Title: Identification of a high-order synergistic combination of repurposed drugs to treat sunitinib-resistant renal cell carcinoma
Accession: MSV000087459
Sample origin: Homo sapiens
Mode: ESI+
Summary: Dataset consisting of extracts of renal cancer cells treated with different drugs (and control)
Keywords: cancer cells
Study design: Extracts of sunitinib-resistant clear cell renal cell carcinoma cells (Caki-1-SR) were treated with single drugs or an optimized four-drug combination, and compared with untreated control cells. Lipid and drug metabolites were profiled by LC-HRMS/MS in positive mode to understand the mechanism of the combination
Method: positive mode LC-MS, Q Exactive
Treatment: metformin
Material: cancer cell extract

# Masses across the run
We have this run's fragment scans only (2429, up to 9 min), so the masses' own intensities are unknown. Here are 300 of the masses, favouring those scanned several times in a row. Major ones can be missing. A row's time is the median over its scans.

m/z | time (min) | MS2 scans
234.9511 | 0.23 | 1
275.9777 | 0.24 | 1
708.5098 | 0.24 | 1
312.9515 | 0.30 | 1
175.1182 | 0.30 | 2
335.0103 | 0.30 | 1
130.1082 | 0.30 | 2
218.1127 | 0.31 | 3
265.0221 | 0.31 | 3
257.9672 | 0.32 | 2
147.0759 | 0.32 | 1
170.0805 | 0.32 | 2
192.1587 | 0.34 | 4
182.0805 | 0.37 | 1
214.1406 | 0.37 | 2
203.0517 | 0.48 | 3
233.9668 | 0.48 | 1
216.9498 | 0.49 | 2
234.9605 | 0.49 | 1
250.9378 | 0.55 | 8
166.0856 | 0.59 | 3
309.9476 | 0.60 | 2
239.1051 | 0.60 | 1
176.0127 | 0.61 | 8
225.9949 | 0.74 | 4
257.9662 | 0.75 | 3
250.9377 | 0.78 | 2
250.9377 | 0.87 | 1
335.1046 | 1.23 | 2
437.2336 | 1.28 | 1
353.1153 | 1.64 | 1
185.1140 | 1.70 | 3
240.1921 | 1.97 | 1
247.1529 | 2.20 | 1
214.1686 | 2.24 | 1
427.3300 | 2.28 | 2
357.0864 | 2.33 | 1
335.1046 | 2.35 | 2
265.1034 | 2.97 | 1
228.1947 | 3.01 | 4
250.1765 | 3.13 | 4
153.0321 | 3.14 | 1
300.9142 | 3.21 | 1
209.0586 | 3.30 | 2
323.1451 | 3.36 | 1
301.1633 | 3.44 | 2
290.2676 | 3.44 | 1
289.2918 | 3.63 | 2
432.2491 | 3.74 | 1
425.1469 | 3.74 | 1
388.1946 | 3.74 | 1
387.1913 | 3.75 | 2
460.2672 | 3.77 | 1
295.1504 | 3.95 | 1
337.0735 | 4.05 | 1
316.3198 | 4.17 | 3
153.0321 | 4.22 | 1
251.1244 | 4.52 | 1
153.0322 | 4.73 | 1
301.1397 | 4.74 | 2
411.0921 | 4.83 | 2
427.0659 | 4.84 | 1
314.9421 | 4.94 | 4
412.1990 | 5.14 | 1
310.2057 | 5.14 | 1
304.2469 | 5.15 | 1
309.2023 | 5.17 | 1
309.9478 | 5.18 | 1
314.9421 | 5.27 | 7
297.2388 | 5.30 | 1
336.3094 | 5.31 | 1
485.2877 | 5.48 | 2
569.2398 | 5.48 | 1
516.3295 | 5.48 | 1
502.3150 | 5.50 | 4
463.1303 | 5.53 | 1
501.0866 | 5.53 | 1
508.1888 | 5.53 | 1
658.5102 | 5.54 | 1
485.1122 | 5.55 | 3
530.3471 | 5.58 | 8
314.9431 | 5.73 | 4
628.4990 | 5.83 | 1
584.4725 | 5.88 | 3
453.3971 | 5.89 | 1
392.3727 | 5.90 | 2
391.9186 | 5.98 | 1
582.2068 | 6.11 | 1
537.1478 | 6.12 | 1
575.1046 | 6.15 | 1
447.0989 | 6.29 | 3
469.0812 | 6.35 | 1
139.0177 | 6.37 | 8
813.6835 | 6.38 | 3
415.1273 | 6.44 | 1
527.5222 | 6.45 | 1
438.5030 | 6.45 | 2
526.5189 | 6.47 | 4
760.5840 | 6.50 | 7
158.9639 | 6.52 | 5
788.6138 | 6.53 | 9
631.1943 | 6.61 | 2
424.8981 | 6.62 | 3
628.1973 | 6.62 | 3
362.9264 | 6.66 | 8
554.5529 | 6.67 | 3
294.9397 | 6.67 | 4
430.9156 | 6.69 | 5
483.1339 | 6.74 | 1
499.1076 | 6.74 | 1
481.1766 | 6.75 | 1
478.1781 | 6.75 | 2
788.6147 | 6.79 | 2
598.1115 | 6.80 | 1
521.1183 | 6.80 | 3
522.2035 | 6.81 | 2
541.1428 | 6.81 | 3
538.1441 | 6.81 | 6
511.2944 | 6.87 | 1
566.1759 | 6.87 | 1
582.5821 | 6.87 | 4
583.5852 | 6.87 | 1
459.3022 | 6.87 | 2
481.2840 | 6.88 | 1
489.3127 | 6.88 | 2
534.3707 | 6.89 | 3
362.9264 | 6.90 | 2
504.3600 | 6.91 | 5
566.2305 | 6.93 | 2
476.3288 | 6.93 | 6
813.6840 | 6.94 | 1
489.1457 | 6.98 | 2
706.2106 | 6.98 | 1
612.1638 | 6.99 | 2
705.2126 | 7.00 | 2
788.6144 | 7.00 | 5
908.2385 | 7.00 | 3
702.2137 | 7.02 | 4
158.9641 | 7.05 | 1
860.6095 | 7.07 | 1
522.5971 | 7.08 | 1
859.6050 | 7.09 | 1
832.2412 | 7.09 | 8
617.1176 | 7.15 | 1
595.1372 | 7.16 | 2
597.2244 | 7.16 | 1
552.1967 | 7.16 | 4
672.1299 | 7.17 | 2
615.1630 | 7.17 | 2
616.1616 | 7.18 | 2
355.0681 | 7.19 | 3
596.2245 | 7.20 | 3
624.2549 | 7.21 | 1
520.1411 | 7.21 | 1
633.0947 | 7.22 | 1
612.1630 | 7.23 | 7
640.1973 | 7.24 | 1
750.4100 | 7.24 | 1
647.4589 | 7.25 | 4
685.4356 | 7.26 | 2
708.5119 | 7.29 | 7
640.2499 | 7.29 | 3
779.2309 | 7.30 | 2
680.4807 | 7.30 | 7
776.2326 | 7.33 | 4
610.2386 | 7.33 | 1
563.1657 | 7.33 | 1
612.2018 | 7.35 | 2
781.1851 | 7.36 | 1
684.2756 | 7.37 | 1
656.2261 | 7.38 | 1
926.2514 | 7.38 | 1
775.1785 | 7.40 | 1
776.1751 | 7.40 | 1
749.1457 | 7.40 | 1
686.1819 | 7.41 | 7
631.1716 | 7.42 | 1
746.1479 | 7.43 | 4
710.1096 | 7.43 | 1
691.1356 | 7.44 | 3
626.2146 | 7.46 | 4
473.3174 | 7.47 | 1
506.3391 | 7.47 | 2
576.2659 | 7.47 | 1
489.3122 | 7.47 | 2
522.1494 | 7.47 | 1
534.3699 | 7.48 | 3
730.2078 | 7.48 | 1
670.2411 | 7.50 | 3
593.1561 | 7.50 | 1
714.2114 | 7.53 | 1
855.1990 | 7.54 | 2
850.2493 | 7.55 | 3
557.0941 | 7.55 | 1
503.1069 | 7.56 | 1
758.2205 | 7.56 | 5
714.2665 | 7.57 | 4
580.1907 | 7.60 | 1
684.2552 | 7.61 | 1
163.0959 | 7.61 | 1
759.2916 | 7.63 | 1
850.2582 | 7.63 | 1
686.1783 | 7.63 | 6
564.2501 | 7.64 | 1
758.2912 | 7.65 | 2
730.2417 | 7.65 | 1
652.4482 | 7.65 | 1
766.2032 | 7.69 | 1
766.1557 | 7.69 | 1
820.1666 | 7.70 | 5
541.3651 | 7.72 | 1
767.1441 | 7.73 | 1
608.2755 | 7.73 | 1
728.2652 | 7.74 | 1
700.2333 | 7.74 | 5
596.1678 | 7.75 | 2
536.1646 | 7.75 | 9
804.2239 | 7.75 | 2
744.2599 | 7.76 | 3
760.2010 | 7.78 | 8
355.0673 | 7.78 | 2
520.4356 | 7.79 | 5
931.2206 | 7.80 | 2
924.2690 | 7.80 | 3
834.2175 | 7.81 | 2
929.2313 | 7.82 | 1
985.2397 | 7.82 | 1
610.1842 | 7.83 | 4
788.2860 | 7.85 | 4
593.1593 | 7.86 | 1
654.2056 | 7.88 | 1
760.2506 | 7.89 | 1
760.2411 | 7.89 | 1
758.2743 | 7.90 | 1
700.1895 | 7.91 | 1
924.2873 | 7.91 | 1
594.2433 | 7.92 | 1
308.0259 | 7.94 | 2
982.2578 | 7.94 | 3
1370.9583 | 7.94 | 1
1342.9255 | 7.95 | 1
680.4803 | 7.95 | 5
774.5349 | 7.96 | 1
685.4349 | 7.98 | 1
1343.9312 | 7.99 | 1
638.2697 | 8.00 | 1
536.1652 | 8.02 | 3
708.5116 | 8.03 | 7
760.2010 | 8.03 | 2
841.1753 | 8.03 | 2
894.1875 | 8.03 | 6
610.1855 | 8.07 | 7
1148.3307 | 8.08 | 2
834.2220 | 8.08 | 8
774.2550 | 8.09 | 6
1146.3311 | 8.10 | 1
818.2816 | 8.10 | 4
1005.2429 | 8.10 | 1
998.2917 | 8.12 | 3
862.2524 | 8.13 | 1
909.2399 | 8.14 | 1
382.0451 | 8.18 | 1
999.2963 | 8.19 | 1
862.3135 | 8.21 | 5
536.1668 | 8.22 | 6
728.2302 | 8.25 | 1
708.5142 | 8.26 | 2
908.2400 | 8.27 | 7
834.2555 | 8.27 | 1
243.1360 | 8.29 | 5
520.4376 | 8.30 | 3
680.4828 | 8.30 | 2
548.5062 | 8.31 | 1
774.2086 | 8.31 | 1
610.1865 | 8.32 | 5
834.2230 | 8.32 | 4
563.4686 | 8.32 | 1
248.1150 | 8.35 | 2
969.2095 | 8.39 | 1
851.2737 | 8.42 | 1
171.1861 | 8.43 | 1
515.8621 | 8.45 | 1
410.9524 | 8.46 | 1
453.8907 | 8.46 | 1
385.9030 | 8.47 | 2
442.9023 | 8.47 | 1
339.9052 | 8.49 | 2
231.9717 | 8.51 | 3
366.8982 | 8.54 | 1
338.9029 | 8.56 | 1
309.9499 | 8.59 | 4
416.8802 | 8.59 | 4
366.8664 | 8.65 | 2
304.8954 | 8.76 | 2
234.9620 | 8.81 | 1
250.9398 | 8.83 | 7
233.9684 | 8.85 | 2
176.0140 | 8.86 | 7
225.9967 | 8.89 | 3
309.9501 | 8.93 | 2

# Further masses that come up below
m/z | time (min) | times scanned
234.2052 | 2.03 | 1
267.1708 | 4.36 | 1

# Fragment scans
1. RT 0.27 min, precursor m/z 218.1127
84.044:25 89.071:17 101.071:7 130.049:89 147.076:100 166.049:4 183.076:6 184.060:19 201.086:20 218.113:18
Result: [M+H]+ of Alanyl-l-glutamine (C8H15N3O4); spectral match. O=C(O)C(CCC(N)=O)NC(=O)C(C)N Stereochemistry is not determined.
Peak assignments:
- m/z 84.044 C4H6NO+ (loss of C4H10N2O3)
- m/z 89.071 C3H9N2O+ (loss of C5H7NO3)
- m/z 101.071 C4H9N2O+ (loss of C4H7NO3)
- m/z 130.049 C5H8NO3+ from *C(CCC(N)=O)C(=O)O
- m/z 147.076 C5H11N2O3+ (loss of C3H5NO)
- m/z 183.076 C8H11N2O3+ (loss of H2O + NH3)
- m/z 201.086 C8H13N2O4+ (loss of NH3)
- m/z 218.113 C8H16N3O4+ precursor

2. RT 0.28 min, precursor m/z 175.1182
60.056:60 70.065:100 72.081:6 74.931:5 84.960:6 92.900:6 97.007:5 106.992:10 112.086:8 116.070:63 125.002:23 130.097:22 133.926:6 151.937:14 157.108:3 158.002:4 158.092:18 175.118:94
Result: [M+H]+, C6H14N4O2, N=C(N)NCCCC(N)C(=O)O, Arginine [level 2]. Class: Carboxylic acids and derivatives.
Peak assignments:
- m/z 70.065 C4H8N+ (loss of C2H7N3O2)
- m/z 72.081 C4H10N+ (loss of C2H5N3O2)
- m/z 112.086 C5H10N3+ (loss of CH5NO2)
- m/z 116.070 C5H10NO2+ from *CCCC(N)C(=O)O
- m/z 130.097 C5H12N3O+ (loss of CH3NO)
- m/z 157.108 C6H13N4O+ (loss of H2O)
- m/z 158.092 C6H12N3O2+ (loss of NH3)
- m/z 175.118 C6H15N4O2+ precursor

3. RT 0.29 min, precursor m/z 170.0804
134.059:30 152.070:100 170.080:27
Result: [M+H]+ of C8H11NO3, probably pyridoxine, Cc1ncc(CO)c(CO)c1O. Estimated probability 0.90.
Peak assignments:
- m/z 134.059 C8H8NO+ (loss of 2 H2O)
- m/z 152.070 C8H10NO2+ (loss of H2O)
- m/z 170.080 C8H12NO3+ precursor
Structure candidates for C8H11NO3 [M+H]+, most likely first:
- 90% pyridoxine, Cc1ncc(CO)c(CO)c1O
- 10% not listed

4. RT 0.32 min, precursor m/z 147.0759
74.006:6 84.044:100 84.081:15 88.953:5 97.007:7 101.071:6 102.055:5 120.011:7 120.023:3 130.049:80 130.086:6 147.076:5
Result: Glutamine, C5H10N2O3, [M+H]+, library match (level 2). SMILES N=C(O)CCC(N)C(=O)O Isomers are not excluded.
Peak assignments:
- m/z 84.044 C4H6NO+ (loss of CH5NO2)
- m/z 101.071 C4H9N2O+ (loss of CH2O2)
- m/z 102.055 C4H8NO2+ (loss of CH3NO)
- m/z 130.049 C5H8NO3+ (loss of NH3)
- m/z 147.076 C5H11N2O3+ precursor

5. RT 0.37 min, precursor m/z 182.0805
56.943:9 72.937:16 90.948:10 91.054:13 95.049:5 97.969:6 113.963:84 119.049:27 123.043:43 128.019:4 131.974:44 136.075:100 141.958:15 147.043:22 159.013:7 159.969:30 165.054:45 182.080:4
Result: [M+H]+ of C9H11NO3: Tyrosine, NC(Cc1ccc(O)cc1)C(=O)O. Estimated probability 0.94. Likely class: Carboxylic acids and derivatives.
Peak assignments:
- m/z 91.054 C7H7+ benzyl/tropylium
- m/z 95.049 C6H7O+ from *c1ccc(O)cc1
- m/z 119.049 C8H7O+ (loss of CH5NO2)
- m/z 123.043 C7H7O2+ (loss of C2H5NO)
- m/z 136.075 C8H10NO+ tyrosine immonium
- m/z 147.043 C9H7O2+ (loss of H2O + NH3)
- m/z 165.054 C9H9O3+ (loss of NH3)
- m/z 182.080 C9H12NO3+ precursor
Structure candidates for C9H11NO3 [M+H]+, most likely first:
- 94% Tyrosine, NC(Cc1ccc(O)cc1)C(=O)O
- 6% not listed

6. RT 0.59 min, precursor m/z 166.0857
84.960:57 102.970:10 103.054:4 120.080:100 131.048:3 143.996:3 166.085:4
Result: [M+H]+ of C9H11NO2, probably Phenylalanine, NC(Cc1ccccc1)C(=O)O. Estimated probability 0.83.
Peak assignments:
- m/z 103.054 C8H7+ (loss of CH5NO2)
- m/z 120.080 C8H10N+ phenylalanine immonium
- m/z 166.085 C9H12NO2+ precursor
Structure candidates for C9H11NO2 [M+H]+, most likely first:
- 83% Phenylalanine, NC(Cc1ccccc1)C(=O)O
- 17% not listed

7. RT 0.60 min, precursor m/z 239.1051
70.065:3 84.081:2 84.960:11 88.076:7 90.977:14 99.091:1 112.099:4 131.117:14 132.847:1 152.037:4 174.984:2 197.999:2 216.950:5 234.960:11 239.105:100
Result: [M+H]+ of C8H18N2O4S, probably 4-(2-Hydroxyethyl)-1-piperazineethanesulfonic acid, O=S(=O)(O)CCN1CCN(CCO)CC1.

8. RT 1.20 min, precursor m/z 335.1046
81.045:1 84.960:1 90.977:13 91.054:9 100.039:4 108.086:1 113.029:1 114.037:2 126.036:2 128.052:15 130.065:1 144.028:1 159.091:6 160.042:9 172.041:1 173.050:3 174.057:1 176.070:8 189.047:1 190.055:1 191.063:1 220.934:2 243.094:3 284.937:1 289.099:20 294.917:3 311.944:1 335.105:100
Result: Likely Penicillin G, CC1(C)SC2C(NC(=O)Cc3ccccc3)C(=O)N2C1C(=O)O or a close isomer (C16H18N2O4S, [M+H]+). Estimated probability 0.81. Likely class: Peptidomimetics.
Peak assignments:
- m/z 81.045 C4H5N2+
- m/z 91.054 C7H7+
- m/z 100.039 C4H6NO2+
- m/z 114.037 C5H8NS+
- m/z 126.036 C6H8NS+
- m/z 128.052 C6H10NS+
- m/z 130.065 C9H8N+
- m/z 144.028 C5H6NO4+ (loss of C11H13NS)
- m/z 159.091 C10H11N2+ (loss of C6H8O4S)
- m/z 160.042 C6H10NO2S+ (loss of C10H9NO2)
- m/z 172.041 C7H10NO2S+ (loss of C9H9NO2)
- m/z 174.057 C7H12NO2S+ (loss of C9H7NO2)
- m/z 176.070 C10H10NO2+ (loss of C6H9NO2S)
- m/z 189.047 C10H9N2S+ (loss of C6H10O4)
- m/z 191.063 C10H11N2S+ (loss of C6H8O4)
- m/z 243.094 C14H15N2S+ (loss of C2H4O4)
- m/z 289.099 C15H17N2O2S+ (loss of CH2O2)
- m/z 335.105 C16H19N2O4S+ precursor

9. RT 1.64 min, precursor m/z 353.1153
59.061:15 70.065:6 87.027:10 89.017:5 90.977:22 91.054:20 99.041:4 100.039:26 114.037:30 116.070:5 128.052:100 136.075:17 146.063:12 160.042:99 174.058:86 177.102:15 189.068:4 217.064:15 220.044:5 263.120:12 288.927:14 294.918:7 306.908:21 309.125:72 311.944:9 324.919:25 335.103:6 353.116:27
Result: Tentatively Benzylpenicilloic acid, CC1(C)SC(C(NC(=O)Cc2ccccc2)C(=O)O)NC1C(=O)O (C16H20N2O5S, [M+H]+). Estimated probability 0.59. Likely class: Carboxylic acids and derivatives.
Peak assignments:
- m/z 59.061 C2H7N2+
- m/z 70.065 C4H8N+
- m/z 87.027 C4H7S+
- m/z 89.017 C2H5N2S+
- m/z 91.054 C7H7+
- m/z 100.039 C4H6NO2+
- m/z 114.037 C5H8NS+
- m/z 116.070 C5H10NO2+
- m/z 128.052 C6H10NS+
- m/z 136.075 C8H10NO+
- m/z 146.063 C6H12NOS+
- m/z 160.042 C6H10NO2S+ (loss of C10H11NO3)
- m/z 174.058 C7H12NO2S+ (loss of C9H9NO3)
- m/z 177.102 C10H13N2O+ (loss of C6H8O4S)
- m/z 217.064 C8H13N2O3S+ (loss of C8H8O2)
- m/z 220.044 C11H10NO2S+ (loss of C5H11NO3)
- m/z 263.120 C14H19N2OS+ (loss of C2H2O4)
- m/z 309.125 C15H21N2O3S+ (loss of CO2)
- m/z 335.103 C16H19N2O4S+ (loss of H2O)
- m/z 353.116 C16H21N2O5S+ precursor
Structure candidates for C16H20N2O5S [M+H]+, most likely first:
- 59% Benzylpenicilloic acid, CC1(C)SC(C(NC(=O)Cc2ccccc2)C(=O)O)NC1C(=O)O
- 7% CC1(C)C(C(=O)O)N2C(=O)C(NC(=O)Cc3ccccc3)C2[SH]1O
- 34% not listed

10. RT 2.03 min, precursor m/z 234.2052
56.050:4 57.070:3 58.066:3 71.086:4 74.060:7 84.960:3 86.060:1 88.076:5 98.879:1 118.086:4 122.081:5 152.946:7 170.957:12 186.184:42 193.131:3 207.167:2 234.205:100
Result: Tentatively N,N-bis(2-hydroxyethyl)octan-1-amine oxide, CCCCCCCC[N+]([O-])(CCO)CCO (C12H27NO3, [M+H]+). Estimated probability 0.50. Likely class: Organonitrogen compounds.
Peak assignments:
- m/z 56.050 C3H6N+
- m/z 57.070 C4H9+ (loss of C8H19NO3)
- m/z 58.066 C3H8N+ (loss of C9H20O3)
- m/z 71.086 C5H11+ (loss of C7H17NO3)
- m/z 74.060 C3H8NO+ (loss of C9H20O2)
- m/z 88.076 C4H10NO+ (loss of C8H18O2)
- m/z 118.086 C5H12NO2+ (loss of C7H16O)
- m/z 122.081 C4H12NO3+ (loss of C8H16)
- m/z 186.184 C11H24NO+ (loss of CH4O2)
- m/z 234.205 C12H28NO3+ precursor
Structure candidates for C12H27NO3 [M+H]+, most likely first:
- 50% N,N-bis(2-hydroxyethyl)octan-1-amine oxide, CCCCCCCC[N+]([O-])(CCO)CCO
- 3% CCCCC(CC)C[N+]([O-])(CCO)CCO (in silico)
- 47% not listed

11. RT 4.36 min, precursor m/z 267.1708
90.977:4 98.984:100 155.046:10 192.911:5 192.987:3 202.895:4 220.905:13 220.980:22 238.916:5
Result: Tentatively Tributyl phosphate, CCCCOP(=O)(OCCCC)OCCCC or a related isomer (C12H27O4P, [M+H]+). Estimated probability 0.62. Likely class: Organic phosphoric acids and derivatives.
Peak assignments:
- m/z 98.984 H4O4P+ (loss of C12H24)
- m/z 155.046 C4H12O4P+ (loss of C8H16)
Structure candidates for C12H27O4P [M+H]+, most likely first:
- 46% Tributyl phosphate, CCCCOP(=O)(OCCCC)OCCCC
- 4% Triisobutyl phosphate, CC(C)COP(=O)(OCC(C)C)OCC(C)C
- 50% not listed

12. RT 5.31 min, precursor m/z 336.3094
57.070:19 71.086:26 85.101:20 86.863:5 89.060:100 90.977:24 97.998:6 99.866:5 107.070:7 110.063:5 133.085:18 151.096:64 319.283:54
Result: Likely Triethylene Glycol Monododecyl Ether, CCCCCCCCCCCCOCCOCCOCCO or a close isomer (C18H38O4, [M+NH4]+). Estimated probability 0.77. Likely class: Organooxygen compounds.
Peak assignments:
- m/z 57.070 C4H9+
- m/z 71.086 C5H11+
- m/z 85.101 C6H13+
- m/z 107.070 C4H11O3+
- m/z 151.096 C6H15O4+ (loss of C12H27N)
- m/z 319.283 C18H39O4+ (loss of NH3)

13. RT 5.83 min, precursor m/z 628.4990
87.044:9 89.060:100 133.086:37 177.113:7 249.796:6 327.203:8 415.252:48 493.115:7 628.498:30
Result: Tentatively CCCCCCCCCCCCCCOCCOCCOCCOCCOCCOCCOCCOCCOCCO or a related isomer (C32H66O10, [M+NH4]+). Estimated probability 0.65. Likely class: Organooxygen compounds.
Peak assignments:
- m/z 87.044 C4H7O2+
- m/z 89.060 C4H9O2+
- m/z 133.086 C6H13O3+
- m/z 177.113 C8H17O4+
- m/z 415.252 C18H39O10+
- m/z 628.498 C32H70NO10+ precursor

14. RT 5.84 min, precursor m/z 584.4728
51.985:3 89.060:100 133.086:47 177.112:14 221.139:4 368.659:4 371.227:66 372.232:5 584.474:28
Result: Tentatively CCCCCCCCCCCCCCOCCOCCOCCOCCOCCOCCOCCOCCO or a related isomer (C30H62O9, [M+NH4]+). Estimated probability 0.60.
Peak assignments:
- m/z 89.060 C4H9O2+
- m/z 133.086 C6H13O3+
- m/z 177.112 C8H17O4+
- m/z 221.139 C10H21O5+
- m/z 371.227 C16H35O9+
- m/z 584.474 C30H66NO9+ precursor

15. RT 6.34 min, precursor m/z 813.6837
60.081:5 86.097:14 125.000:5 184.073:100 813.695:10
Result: Level 3: SM 42:2;O2 | C47H93N2O6P | [M+H]+.
Peak assignments:
- m/z 60.081 C3H10N+
- m/z 86.097 C5H12N+

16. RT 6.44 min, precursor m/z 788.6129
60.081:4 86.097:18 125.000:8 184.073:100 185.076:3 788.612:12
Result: Fragments are those of a phosphatidylcholine. Mass fits PC 36:1, C44H86NO8P, as [M+H]+.
Peak assignments:
- m/z 86.097 C5H12N+
- m/z 125.000 C2H6O4P+
- m/z 788.612 C44H87NO8P+ precursor

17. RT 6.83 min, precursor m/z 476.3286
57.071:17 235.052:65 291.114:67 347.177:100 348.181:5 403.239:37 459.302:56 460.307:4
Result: Tentatively bis(2,4-ditert-butylphenyl) hydrogen phosphite, CC(C)(C)c1ccc(OP(O)Oc2ccc(C(C)(C)C)cc2C(C)(C)C)c(C(C)(C)C)c1 (C28H43O3P, [M+NH4]+). Estimated probability 0.58. Likely class: Benzene and substituted derivatives.
Peak assignments:
- m/z 57.071 C4H9+
- m/z 291.114 C16H20O3P+ (loss of C12H27N)
- m/z 347.177 C20H28O3P+ (loss of C8H19N)
- m/z 403.239 C24H36O3P+ (loss of C4H11N)
- m/z 459.302 C28H44O3P+ (loss of NH3)
Structure candidates for C28H43O3P [M+NH4]+, most likely first:
- 58% bis(2,4-ditert-butylphenyl) hydrogen phosphite, CC(C)(C)c1ccc(OP(O)Oc2ccc(C(C)(C)C)cc2C(C)(C)C)c(C(C)(C)C)c1
- 42% not listed

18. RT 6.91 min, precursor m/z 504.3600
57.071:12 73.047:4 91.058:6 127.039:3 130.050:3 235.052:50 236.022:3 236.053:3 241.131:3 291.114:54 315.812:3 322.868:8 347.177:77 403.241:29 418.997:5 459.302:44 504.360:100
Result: Tentatively bis(2,4-ditert-butylphenyl) ethyl phosphite, CCOP(Oc1ccc(C(C)(C)C)cc1C(C)(C)C)Oc1ccc(C(C)(C)C)cc1C(C)(C)C (C30H47O3P, [M+NH4]+). Estimated probability 0.61.
Peak assignments:
- m/z 57.071 C4H9+
- m/z 291.114 C16H20O3P+
- m/z 347.177 C20H28O3P+ (loss of C10H23N)
- m/z 403.241 C24H36O3P+ (loss of C6H15N)
- m/z 459.302 C28H44O3P+ (loss of C2H7N)
- m/z 504.360 C30H51NO3P+ precursor
Structure candidates for C30H47O3P [M+NH4]+, most likely first:
- 61% bis(2,4-ditert-butylphenyl) ethyl phosphite, CCOP(Oc1ccc(C(C)(C)C)cc1C(C)(C)C)Oc1ccc(C(C)(C)C)cc1C(C)(C)C
- 39% not listed

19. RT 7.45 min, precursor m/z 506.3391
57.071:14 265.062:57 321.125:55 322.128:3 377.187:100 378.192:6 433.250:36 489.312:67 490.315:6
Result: Tentatively bis(2,4-ditert-butylphenyl) methyl phosphate, COP(=O)(Oc1ccc(C(C)(C)C)cc1C(C)(C)C)Oc1ccc(C(C)(C)C)cc1C(C)(C)C (C29H45O4P, [M+NH4]+). Estimated probability 0.64.
Peak assignments:
- m/z 57.071 C4H9+
- m/z 321.125 C17H22O4P+ (loss of C12H27N)
- m/z 377.187 C21H30O4P+ (loss of C8H19N)
- m/z 433.250 C25H38O4P+ (loss of C4H11N)
- m/z 489.312 C29H46O4P+ (loss of NH3)
Structure candidates for C29H45O4P [M+NH4]+, most likely first:
- 64% bis(2,4-ditert-butylphenyl) methyl phosphate, COP(=O)(Oc1ccc(C(C)(C)C)cc1C(C)(C)C)Oc1ccc(C(C)(C)C)cc1C(C)(C)C
- 36% not listed

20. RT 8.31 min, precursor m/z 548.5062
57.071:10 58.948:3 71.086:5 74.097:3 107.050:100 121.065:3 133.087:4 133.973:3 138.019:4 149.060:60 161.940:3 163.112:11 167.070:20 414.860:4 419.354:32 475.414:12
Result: Likely Irganox 1076, CCCCCCCCCCCCCCCCCCOC(=O)CCc1cc(C(C)(C)C)c(O)c(C(C)(C)C)c1 or a close isomer (C35H62O3, [M+NH4]+). Estimated probability 0.80. Likely class: Fatty Acyls.
Peak assignments:
- m/z 57.071 C4H9+
- m/z 71.086 C5H11+
- m/z 107.050 C7H7O+
- m/z 149.060 C9H9O2+
- m/z 163.112 C11H15O+
- m/z 167.070 C9H11O3+
- m/z 419.354 C27H47O3+ (loss of C8H19N)
- m/z 475.414 C31H55O3+ (loss of C4H11N)

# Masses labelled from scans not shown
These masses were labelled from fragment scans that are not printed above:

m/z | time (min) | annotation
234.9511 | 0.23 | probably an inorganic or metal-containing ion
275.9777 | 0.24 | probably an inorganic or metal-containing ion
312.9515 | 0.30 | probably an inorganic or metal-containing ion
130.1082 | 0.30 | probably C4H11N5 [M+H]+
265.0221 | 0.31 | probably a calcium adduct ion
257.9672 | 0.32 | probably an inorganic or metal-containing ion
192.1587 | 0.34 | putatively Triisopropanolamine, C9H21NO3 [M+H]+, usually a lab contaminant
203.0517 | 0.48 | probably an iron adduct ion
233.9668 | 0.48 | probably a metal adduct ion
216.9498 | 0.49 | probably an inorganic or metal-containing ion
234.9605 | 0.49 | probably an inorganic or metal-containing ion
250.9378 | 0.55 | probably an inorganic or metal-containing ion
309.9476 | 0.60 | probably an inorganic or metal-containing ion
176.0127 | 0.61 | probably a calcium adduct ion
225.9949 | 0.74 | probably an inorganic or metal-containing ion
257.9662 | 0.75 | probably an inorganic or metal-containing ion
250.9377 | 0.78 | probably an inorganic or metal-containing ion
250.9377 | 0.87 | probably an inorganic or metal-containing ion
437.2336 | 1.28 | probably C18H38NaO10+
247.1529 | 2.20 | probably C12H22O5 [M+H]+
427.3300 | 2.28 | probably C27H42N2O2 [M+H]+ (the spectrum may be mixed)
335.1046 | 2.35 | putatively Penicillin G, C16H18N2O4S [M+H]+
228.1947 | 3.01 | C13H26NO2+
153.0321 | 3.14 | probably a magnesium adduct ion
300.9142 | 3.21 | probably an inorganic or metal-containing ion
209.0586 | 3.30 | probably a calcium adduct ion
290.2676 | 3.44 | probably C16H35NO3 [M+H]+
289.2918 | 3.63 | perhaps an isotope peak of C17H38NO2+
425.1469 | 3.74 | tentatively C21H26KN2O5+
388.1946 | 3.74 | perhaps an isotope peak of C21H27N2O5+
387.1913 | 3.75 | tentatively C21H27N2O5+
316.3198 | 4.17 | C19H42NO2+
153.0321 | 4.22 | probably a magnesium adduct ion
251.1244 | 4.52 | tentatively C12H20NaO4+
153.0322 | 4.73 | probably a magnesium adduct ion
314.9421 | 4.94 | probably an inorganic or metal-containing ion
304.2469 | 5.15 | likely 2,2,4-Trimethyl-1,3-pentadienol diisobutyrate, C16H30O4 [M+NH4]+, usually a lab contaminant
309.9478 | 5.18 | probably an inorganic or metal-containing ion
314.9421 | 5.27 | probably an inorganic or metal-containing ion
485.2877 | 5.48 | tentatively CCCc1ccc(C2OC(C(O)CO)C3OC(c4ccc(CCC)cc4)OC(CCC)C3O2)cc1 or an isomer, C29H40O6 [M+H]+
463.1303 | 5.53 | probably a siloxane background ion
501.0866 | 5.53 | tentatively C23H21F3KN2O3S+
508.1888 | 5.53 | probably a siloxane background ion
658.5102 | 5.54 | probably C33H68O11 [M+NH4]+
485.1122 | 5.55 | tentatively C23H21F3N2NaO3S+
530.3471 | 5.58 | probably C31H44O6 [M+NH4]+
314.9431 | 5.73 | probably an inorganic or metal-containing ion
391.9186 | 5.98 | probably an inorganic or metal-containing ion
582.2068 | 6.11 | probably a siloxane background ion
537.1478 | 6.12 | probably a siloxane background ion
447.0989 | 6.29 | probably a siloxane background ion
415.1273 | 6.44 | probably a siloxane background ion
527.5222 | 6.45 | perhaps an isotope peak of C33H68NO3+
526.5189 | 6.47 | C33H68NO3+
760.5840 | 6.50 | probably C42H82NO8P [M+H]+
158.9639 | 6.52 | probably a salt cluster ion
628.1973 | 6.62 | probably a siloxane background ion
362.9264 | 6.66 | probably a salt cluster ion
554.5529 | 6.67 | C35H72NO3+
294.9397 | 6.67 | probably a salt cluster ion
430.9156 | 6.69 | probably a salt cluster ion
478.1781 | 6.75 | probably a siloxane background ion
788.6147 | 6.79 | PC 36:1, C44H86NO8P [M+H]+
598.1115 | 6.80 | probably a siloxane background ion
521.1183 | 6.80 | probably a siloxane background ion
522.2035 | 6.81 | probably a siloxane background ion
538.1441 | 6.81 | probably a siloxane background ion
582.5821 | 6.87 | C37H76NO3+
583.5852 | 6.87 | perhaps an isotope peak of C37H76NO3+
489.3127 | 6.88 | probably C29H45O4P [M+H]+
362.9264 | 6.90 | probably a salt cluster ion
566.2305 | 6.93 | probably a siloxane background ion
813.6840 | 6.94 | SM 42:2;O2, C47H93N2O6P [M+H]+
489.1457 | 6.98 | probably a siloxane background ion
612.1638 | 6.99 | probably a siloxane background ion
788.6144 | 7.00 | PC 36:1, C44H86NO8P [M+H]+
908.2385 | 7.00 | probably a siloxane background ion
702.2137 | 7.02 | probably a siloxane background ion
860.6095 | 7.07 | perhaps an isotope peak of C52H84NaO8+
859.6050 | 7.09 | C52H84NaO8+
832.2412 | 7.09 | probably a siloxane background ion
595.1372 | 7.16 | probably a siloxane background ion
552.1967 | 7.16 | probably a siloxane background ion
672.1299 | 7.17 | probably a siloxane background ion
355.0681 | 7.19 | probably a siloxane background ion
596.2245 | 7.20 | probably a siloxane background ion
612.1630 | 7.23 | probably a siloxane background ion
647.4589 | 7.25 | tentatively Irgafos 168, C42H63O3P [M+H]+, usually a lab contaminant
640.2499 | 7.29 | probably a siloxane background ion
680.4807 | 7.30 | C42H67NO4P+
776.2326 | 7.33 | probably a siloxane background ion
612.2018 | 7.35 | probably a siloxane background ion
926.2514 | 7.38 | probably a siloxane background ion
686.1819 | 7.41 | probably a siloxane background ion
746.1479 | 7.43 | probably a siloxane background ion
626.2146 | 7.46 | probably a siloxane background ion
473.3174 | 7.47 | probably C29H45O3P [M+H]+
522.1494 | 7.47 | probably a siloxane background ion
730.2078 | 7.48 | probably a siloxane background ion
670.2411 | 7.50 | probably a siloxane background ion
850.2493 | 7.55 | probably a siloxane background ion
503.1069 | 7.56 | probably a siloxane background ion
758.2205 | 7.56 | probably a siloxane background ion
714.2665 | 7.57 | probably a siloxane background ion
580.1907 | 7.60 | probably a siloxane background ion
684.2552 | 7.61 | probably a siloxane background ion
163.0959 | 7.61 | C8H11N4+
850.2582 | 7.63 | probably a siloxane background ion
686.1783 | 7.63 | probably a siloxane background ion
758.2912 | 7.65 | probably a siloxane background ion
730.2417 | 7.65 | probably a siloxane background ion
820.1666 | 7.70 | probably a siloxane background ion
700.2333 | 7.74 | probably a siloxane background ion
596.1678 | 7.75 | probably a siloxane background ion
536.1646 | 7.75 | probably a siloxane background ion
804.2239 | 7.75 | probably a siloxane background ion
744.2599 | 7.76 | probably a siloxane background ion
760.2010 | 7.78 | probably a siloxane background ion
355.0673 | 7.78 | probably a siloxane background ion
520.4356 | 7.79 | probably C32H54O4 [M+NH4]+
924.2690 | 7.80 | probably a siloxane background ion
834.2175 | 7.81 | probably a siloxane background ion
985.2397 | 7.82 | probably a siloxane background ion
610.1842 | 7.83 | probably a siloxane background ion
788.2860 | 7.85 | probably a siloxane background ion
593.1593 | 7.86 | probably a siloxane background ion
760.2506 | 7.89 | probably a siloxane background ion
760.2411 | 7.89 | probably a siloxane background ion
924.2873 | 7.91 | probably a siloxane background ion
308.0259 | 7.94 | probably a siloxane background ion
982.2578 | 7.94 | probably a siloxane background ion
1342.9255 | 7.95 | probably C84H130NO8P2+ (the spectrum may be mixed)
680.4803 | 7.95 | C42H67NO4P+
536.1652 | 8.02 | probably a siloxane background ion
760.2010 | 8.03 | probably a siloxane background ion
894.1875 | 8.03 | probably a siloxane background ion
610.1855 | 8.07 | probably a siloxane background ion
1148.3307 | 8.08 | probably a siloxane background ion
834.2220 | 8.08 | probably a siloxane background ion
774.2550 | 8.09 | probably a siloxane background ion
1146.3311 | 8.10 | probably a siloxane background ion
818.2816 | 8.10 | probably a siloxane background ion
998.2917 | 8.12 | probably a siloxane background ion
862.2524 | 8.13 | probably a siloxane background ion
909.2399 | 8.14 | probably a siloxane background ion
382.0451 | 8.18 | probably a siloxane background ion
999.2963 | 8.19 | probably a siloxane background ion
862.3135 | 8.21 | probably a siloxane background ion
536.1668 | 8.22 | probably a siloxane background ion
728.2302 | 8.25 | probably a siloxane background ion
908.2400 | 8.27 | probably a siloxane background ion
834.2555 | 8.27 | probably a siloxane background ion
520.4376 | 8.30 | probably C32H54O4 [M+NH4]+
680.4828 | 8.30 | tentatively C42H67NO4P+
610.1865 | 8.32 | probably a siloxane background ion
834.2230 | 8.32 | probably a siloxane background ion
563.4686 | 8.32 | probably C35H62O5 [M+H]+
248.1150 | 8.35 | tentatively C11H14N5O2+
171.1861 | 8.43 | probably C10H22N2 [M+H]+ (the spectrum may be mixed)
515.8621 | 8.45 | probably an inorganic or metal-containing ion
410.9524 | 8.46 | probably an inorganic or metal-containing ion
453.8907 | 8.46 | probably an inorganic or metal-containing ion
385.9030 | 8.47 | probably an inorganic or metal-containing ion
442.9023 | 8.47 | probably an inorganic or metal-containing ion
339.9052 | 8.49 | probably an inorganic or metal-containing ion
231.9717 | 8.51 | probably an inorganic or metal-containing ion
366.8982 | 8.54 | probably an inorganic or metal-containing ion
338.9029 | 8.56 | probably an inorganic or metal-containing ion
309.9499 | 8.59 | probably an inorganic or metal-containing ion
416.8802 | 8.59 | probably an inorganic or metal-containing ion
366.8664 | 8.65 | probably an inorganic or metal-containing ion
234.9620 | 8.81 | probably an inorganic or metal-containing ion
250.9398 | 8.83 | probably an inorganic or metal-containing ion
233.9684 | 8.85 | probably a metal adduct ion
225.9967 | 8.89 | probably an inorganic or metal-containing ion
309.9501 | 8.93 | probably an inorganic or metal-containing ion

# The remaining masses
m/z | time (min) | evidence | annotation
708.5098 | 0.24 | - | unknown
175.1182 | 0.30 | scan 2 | putatively Arginine, C6H14N4O2 [M+H]+
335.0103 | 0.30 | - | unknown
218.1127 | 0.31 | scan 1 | putatively Alanyl-l-glutamine, C8H15N3O4 [M+H]+
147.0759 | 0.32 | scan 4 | putatively Glutamine, C5H10N2O3 [M+H]+
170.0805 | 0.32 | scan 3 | likely pyridoxine, C8H11NO3 [M+H]+
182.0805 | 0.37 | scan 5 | Tyrosine, C9H11NO3 [M+H]+
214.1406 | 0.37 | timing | probably [M+Na]+ of the molecule that gives 192.1587 (putatively Triisopropanolamine), usually a lab contaminant
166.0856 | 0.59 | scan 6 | likely Phenylalanine, C9H11NO2 [M+H]+
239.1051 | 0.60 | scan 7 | likely 4-(2-Hydroxyethyl)-1-piperazineethanesulfonic acid, C8H18N2O4S [M+H]+, usually a lab contaminant
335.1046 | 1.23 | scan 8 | likely Penicillin G or an isomer, C16H18N2O4S [M+H]+
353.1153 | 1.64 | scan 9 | tentatively Benzylpenicilloic acid, C16H20N2O5S [M+H]+
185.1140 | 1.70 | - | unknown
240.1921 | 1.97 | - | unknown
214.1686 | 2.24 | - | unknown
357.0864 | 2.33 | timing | probably [M+Na]+ of the molecule that gives 335.1046 (putatively Penicillin G)
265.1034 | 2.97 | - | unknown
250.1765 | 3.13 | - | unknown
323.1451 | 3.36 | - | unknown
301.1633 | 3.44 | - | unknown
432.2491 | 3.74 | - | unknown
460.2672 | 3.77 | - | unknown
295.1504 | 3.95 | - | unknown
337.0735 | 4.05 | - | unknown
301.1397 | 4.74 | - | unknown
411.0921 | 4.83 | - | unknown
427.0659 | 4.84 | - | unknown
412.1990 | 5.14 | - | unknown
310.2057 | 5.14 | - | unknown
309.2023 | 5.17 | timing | probably [M+Na]+ of the molecule that gives 304.2469 (C16H30O4), usually a lab contaminant
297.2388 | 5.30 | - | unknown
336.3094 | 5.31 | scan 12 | likely Triethylene Glycol Monododecyl Ether or an isomer, C18H38O4 [M+NH4]+, usually a lab contaminant
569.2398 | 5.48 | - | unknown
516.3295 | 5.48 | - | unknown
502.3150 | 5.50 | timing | probably [M+NH4]+ of the molecule that gives 485.2877 (C29H40O6)
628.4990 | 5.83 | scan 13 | tentatively CCCCCCCCCCCCCCOCCOCCOCCOCCOCCOCCOCCOCCOCCO or an isomer, C32H66O10 [M+NH4]+, usually a lab contaminant
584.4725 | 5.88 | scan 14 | tentatively CCCCCCCCCCCCCCOCCOCCOCCOCCOCCOCCOCCOCCO or an isomer, C30H62O9 [M+NH4]+, usually a lab contaminant
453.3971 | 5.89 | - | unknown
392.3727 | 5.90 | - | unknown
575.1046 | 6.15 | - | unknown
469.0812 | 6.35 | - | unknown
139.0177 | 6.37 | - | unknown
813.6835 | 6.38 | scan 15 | SM 42:2;O2, C47H93N2O6P [M+H]+
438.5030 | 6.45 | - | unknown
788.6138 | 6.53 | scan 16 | PC 36:1, C44H86NO8P [M+H]+
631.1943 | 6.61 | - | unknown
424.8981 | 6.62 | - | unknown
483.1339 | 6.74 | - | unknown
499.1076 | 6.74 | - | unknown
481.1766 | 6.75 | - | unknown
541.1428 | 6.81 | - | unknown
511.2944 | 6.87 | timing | probably [M+Na]+ of the molecule that gives 489.3127 (C29H45O4P)
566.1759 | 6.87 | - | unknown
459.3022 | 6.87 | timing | probably [M+H]+ of the molecule that gives 476.3288 (C28H43O3P), usually a lab contaminant
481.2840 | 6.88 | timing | probably [M+Na]+ of the molecule that gives 476.3288 (C28H43O3P), usually a lab contaminant
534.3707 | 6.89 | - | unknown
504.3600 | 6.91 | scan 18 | tentatively bis(2,4-ditert-butylphenyl) ethyl phosphite, C30H47O3P [M+NH4]+, usually a lab contaminant
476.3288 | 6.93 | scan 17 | tentatively bis(2,4-ditert-butylphenyl) hydrogen phosphite, C28H43O3P [M+NH4]+, usually a lab contaminant
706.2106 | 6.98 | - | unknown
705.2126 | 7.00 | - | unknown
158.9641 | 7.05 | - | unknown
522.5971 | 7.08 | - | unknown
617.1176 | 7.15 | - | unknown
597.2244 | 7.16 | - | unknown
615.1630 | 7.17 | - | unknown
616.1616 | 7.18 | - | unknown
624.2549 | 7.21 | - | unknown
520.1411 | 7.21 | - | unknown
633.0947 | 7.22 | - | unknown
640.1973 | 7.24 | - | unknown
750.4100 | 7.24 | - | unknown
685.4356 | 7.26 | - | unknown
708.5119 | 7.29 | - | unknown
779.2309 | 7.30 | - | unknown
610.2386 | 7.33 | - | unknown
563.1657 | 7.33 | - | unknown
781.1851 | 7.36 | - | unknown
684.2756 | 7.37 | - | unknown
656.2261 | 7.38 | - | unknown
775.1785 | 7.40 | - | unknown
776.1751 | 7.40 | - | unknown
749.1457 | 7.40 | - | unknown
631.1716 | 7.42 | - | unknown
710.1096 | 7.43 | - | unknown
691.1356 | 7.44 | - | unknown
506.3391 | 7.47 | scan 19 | tentatively bis(2,4-ditert-butylphenyl) methyl phosphate, C29H45O4P [M+NH4]+, usually a lab contaminant
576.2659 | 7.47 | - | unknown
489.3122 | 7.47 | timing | probably [M+H]+ of the molecule that gives 506.3391 (tentatively bis(2,4-ditert-butylphenyl) methyl phosphate), usually a lab contaminant
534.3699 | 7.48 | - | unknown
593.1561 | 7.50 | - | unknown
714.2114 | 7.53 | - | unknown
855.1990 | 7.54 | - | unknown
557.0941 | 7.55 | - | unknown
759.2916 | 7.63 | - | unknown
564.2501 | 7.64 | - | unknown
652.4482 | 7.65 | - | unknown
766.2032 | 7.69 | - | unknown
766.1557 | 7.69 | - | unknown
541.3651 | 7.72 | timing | probably [M+K]+ of the molecule that gives 520.4356 (C32H54O4)
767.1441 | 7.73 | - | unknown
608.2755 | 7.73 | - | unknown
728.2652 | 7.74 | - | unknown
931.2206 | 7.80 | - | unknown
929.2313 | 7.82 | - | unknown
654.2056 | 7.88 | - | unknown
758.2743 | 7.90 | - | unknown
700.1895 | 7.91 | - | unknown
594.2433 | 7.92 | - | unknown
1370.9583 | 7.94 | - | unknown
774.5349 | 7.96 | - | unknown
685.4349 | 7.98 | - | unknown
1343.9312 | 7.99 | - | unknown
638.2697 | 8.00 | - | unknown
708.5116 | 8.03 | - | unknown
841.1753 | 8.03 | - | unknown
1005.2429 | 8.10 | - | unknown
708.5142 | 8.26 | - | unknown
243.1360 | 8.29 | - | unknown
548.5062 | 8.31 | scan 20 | likely Irganox 1076 or an isomer, C35H62O3 [M+NH4]+, usually a lab contaminant
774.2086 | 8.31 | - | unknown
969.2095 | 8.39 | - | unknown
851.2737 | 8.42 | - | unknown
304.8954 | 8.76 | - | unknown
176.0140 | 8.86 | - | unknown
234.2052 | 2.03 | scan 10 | tentatively N,N-bis(2-hydroxyethyl)octan-1-amine oxide, C12H27NO3 [M+H]+, usually a lab contaminant
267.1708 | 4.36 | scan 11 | tentatively Tributyl phosphate or an isomer, C12H27O4P [M+H]+, usually a lab contaminant

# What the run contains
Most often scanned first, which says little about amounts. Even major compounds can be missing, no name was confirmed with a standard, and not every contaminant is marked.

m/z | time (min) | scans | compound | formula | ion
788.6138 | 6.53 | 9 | PC 36:1 | C44H86NO8P | [M+H]+
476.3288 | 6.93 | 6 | tentatively bis(2,4-ditert-butylphenyl) hydrogen phosphite, usually a lab contaminant | C28H43O3P | [M+NH4]+
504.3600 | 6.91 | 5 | tentatively bis(2,4-ditert-butylphenyl) ethyl phosphite, usually a lab contaminant | C30H47O3P | [M+NH4]+
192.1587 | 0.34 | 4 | putatively Triisopropanolamine, usually a lab contaminant | C9H21NO3 | [M+H]+
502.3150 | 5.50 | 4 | tentatively CCCc1ccc(C2OC(C(O)CO)C3OC(c4ccc(CCC)cc4)OC(CCC)C3O2)cc1 or an isomer | C29H40O6 | probably [M+NH4]+
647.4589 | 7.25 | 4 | tentatively Irgafos 168, usually a lab contaminant | C42H63O3P | [M+H]+
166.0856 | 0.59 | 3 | likely Phenylalanine | C9H11NO2 | [M+H]+
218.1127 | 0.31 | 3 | putatively Alanyl-l-glutamine | C8H15N3O4 | [M+H]+
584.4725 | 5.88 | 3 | tentatively CCCCCCCCCCCCCCOCCOCCOCCOCCOCCOCCOCCOCCO or an isomer, usually a lab contaminant | C30H62O9 | [M+NH4]+
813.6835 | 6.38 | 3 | SM 42:2;O2 | C47H93N2O6P | [M+H]+
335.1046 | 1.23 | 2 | likely Penicillin G or an isomer | C16H18N2O4S | [M+H]+
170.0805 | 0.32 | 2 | likely pyridoxine | C8H11NO3 | [M+H]+
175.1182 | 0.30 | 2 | putatively Arginine | C6H14N4O2 | [M+H]+
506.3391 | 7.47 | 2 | tentatively bis(2,4-ditert-butylphenyl) methyl phosphate, usually a lab contaminant | C29H45O4P | [M+NH4]+
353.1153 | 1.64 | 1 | tentatively Benzylpenicilloic acid | C16H20N2O5S | [M+H]+
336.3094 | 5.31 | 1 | likely Triethylene Glycol Monododecyl Ether or an isomer, usually a lab contaminant | C18H38O4 | [M+NH4]+
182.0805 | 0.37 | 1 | Tyrosine | C9H11NO3 | [M+H]+
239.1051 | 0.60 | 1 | likely 4-(2-Hydroxyethyl)-1-piperazineethanesulfonic acid, usually a lab contaminant | C8H18N2O4S | [M+H]+
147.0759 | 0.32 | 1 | putatively Glutamine | C5H10N2O3 | [M+H]+
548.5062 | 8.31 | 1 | likely Irganox 1076 or an isomer, usually a lab contaminant | C35H62O3 | [M+NH4]+
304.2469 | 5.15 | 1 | likely 2,2,4-Trimethyl-1,3-pentadienol diisobutyrate, usually a lab contaminant | C16H30O4 | [M+NH4]+
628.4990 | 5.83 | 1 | tentatively CCCCCCCCCCCCCCOCCOCCOCCOCCOCCOCCOCCOCCOCCO or an isomer, usually a lab contaminant | C32H66O10 | [M+NH4]+
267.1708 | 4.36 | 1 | tentatively Tributyl phosphate or an isomer, usually a lab contaminant | C12H27O4P | [M+H]+
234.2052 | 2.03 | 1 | tentatively N,N-bis(2-hydroxyethyl)octan-1-amine oxide, usually a lab contaminant | C12H27NO3 | [M+H]+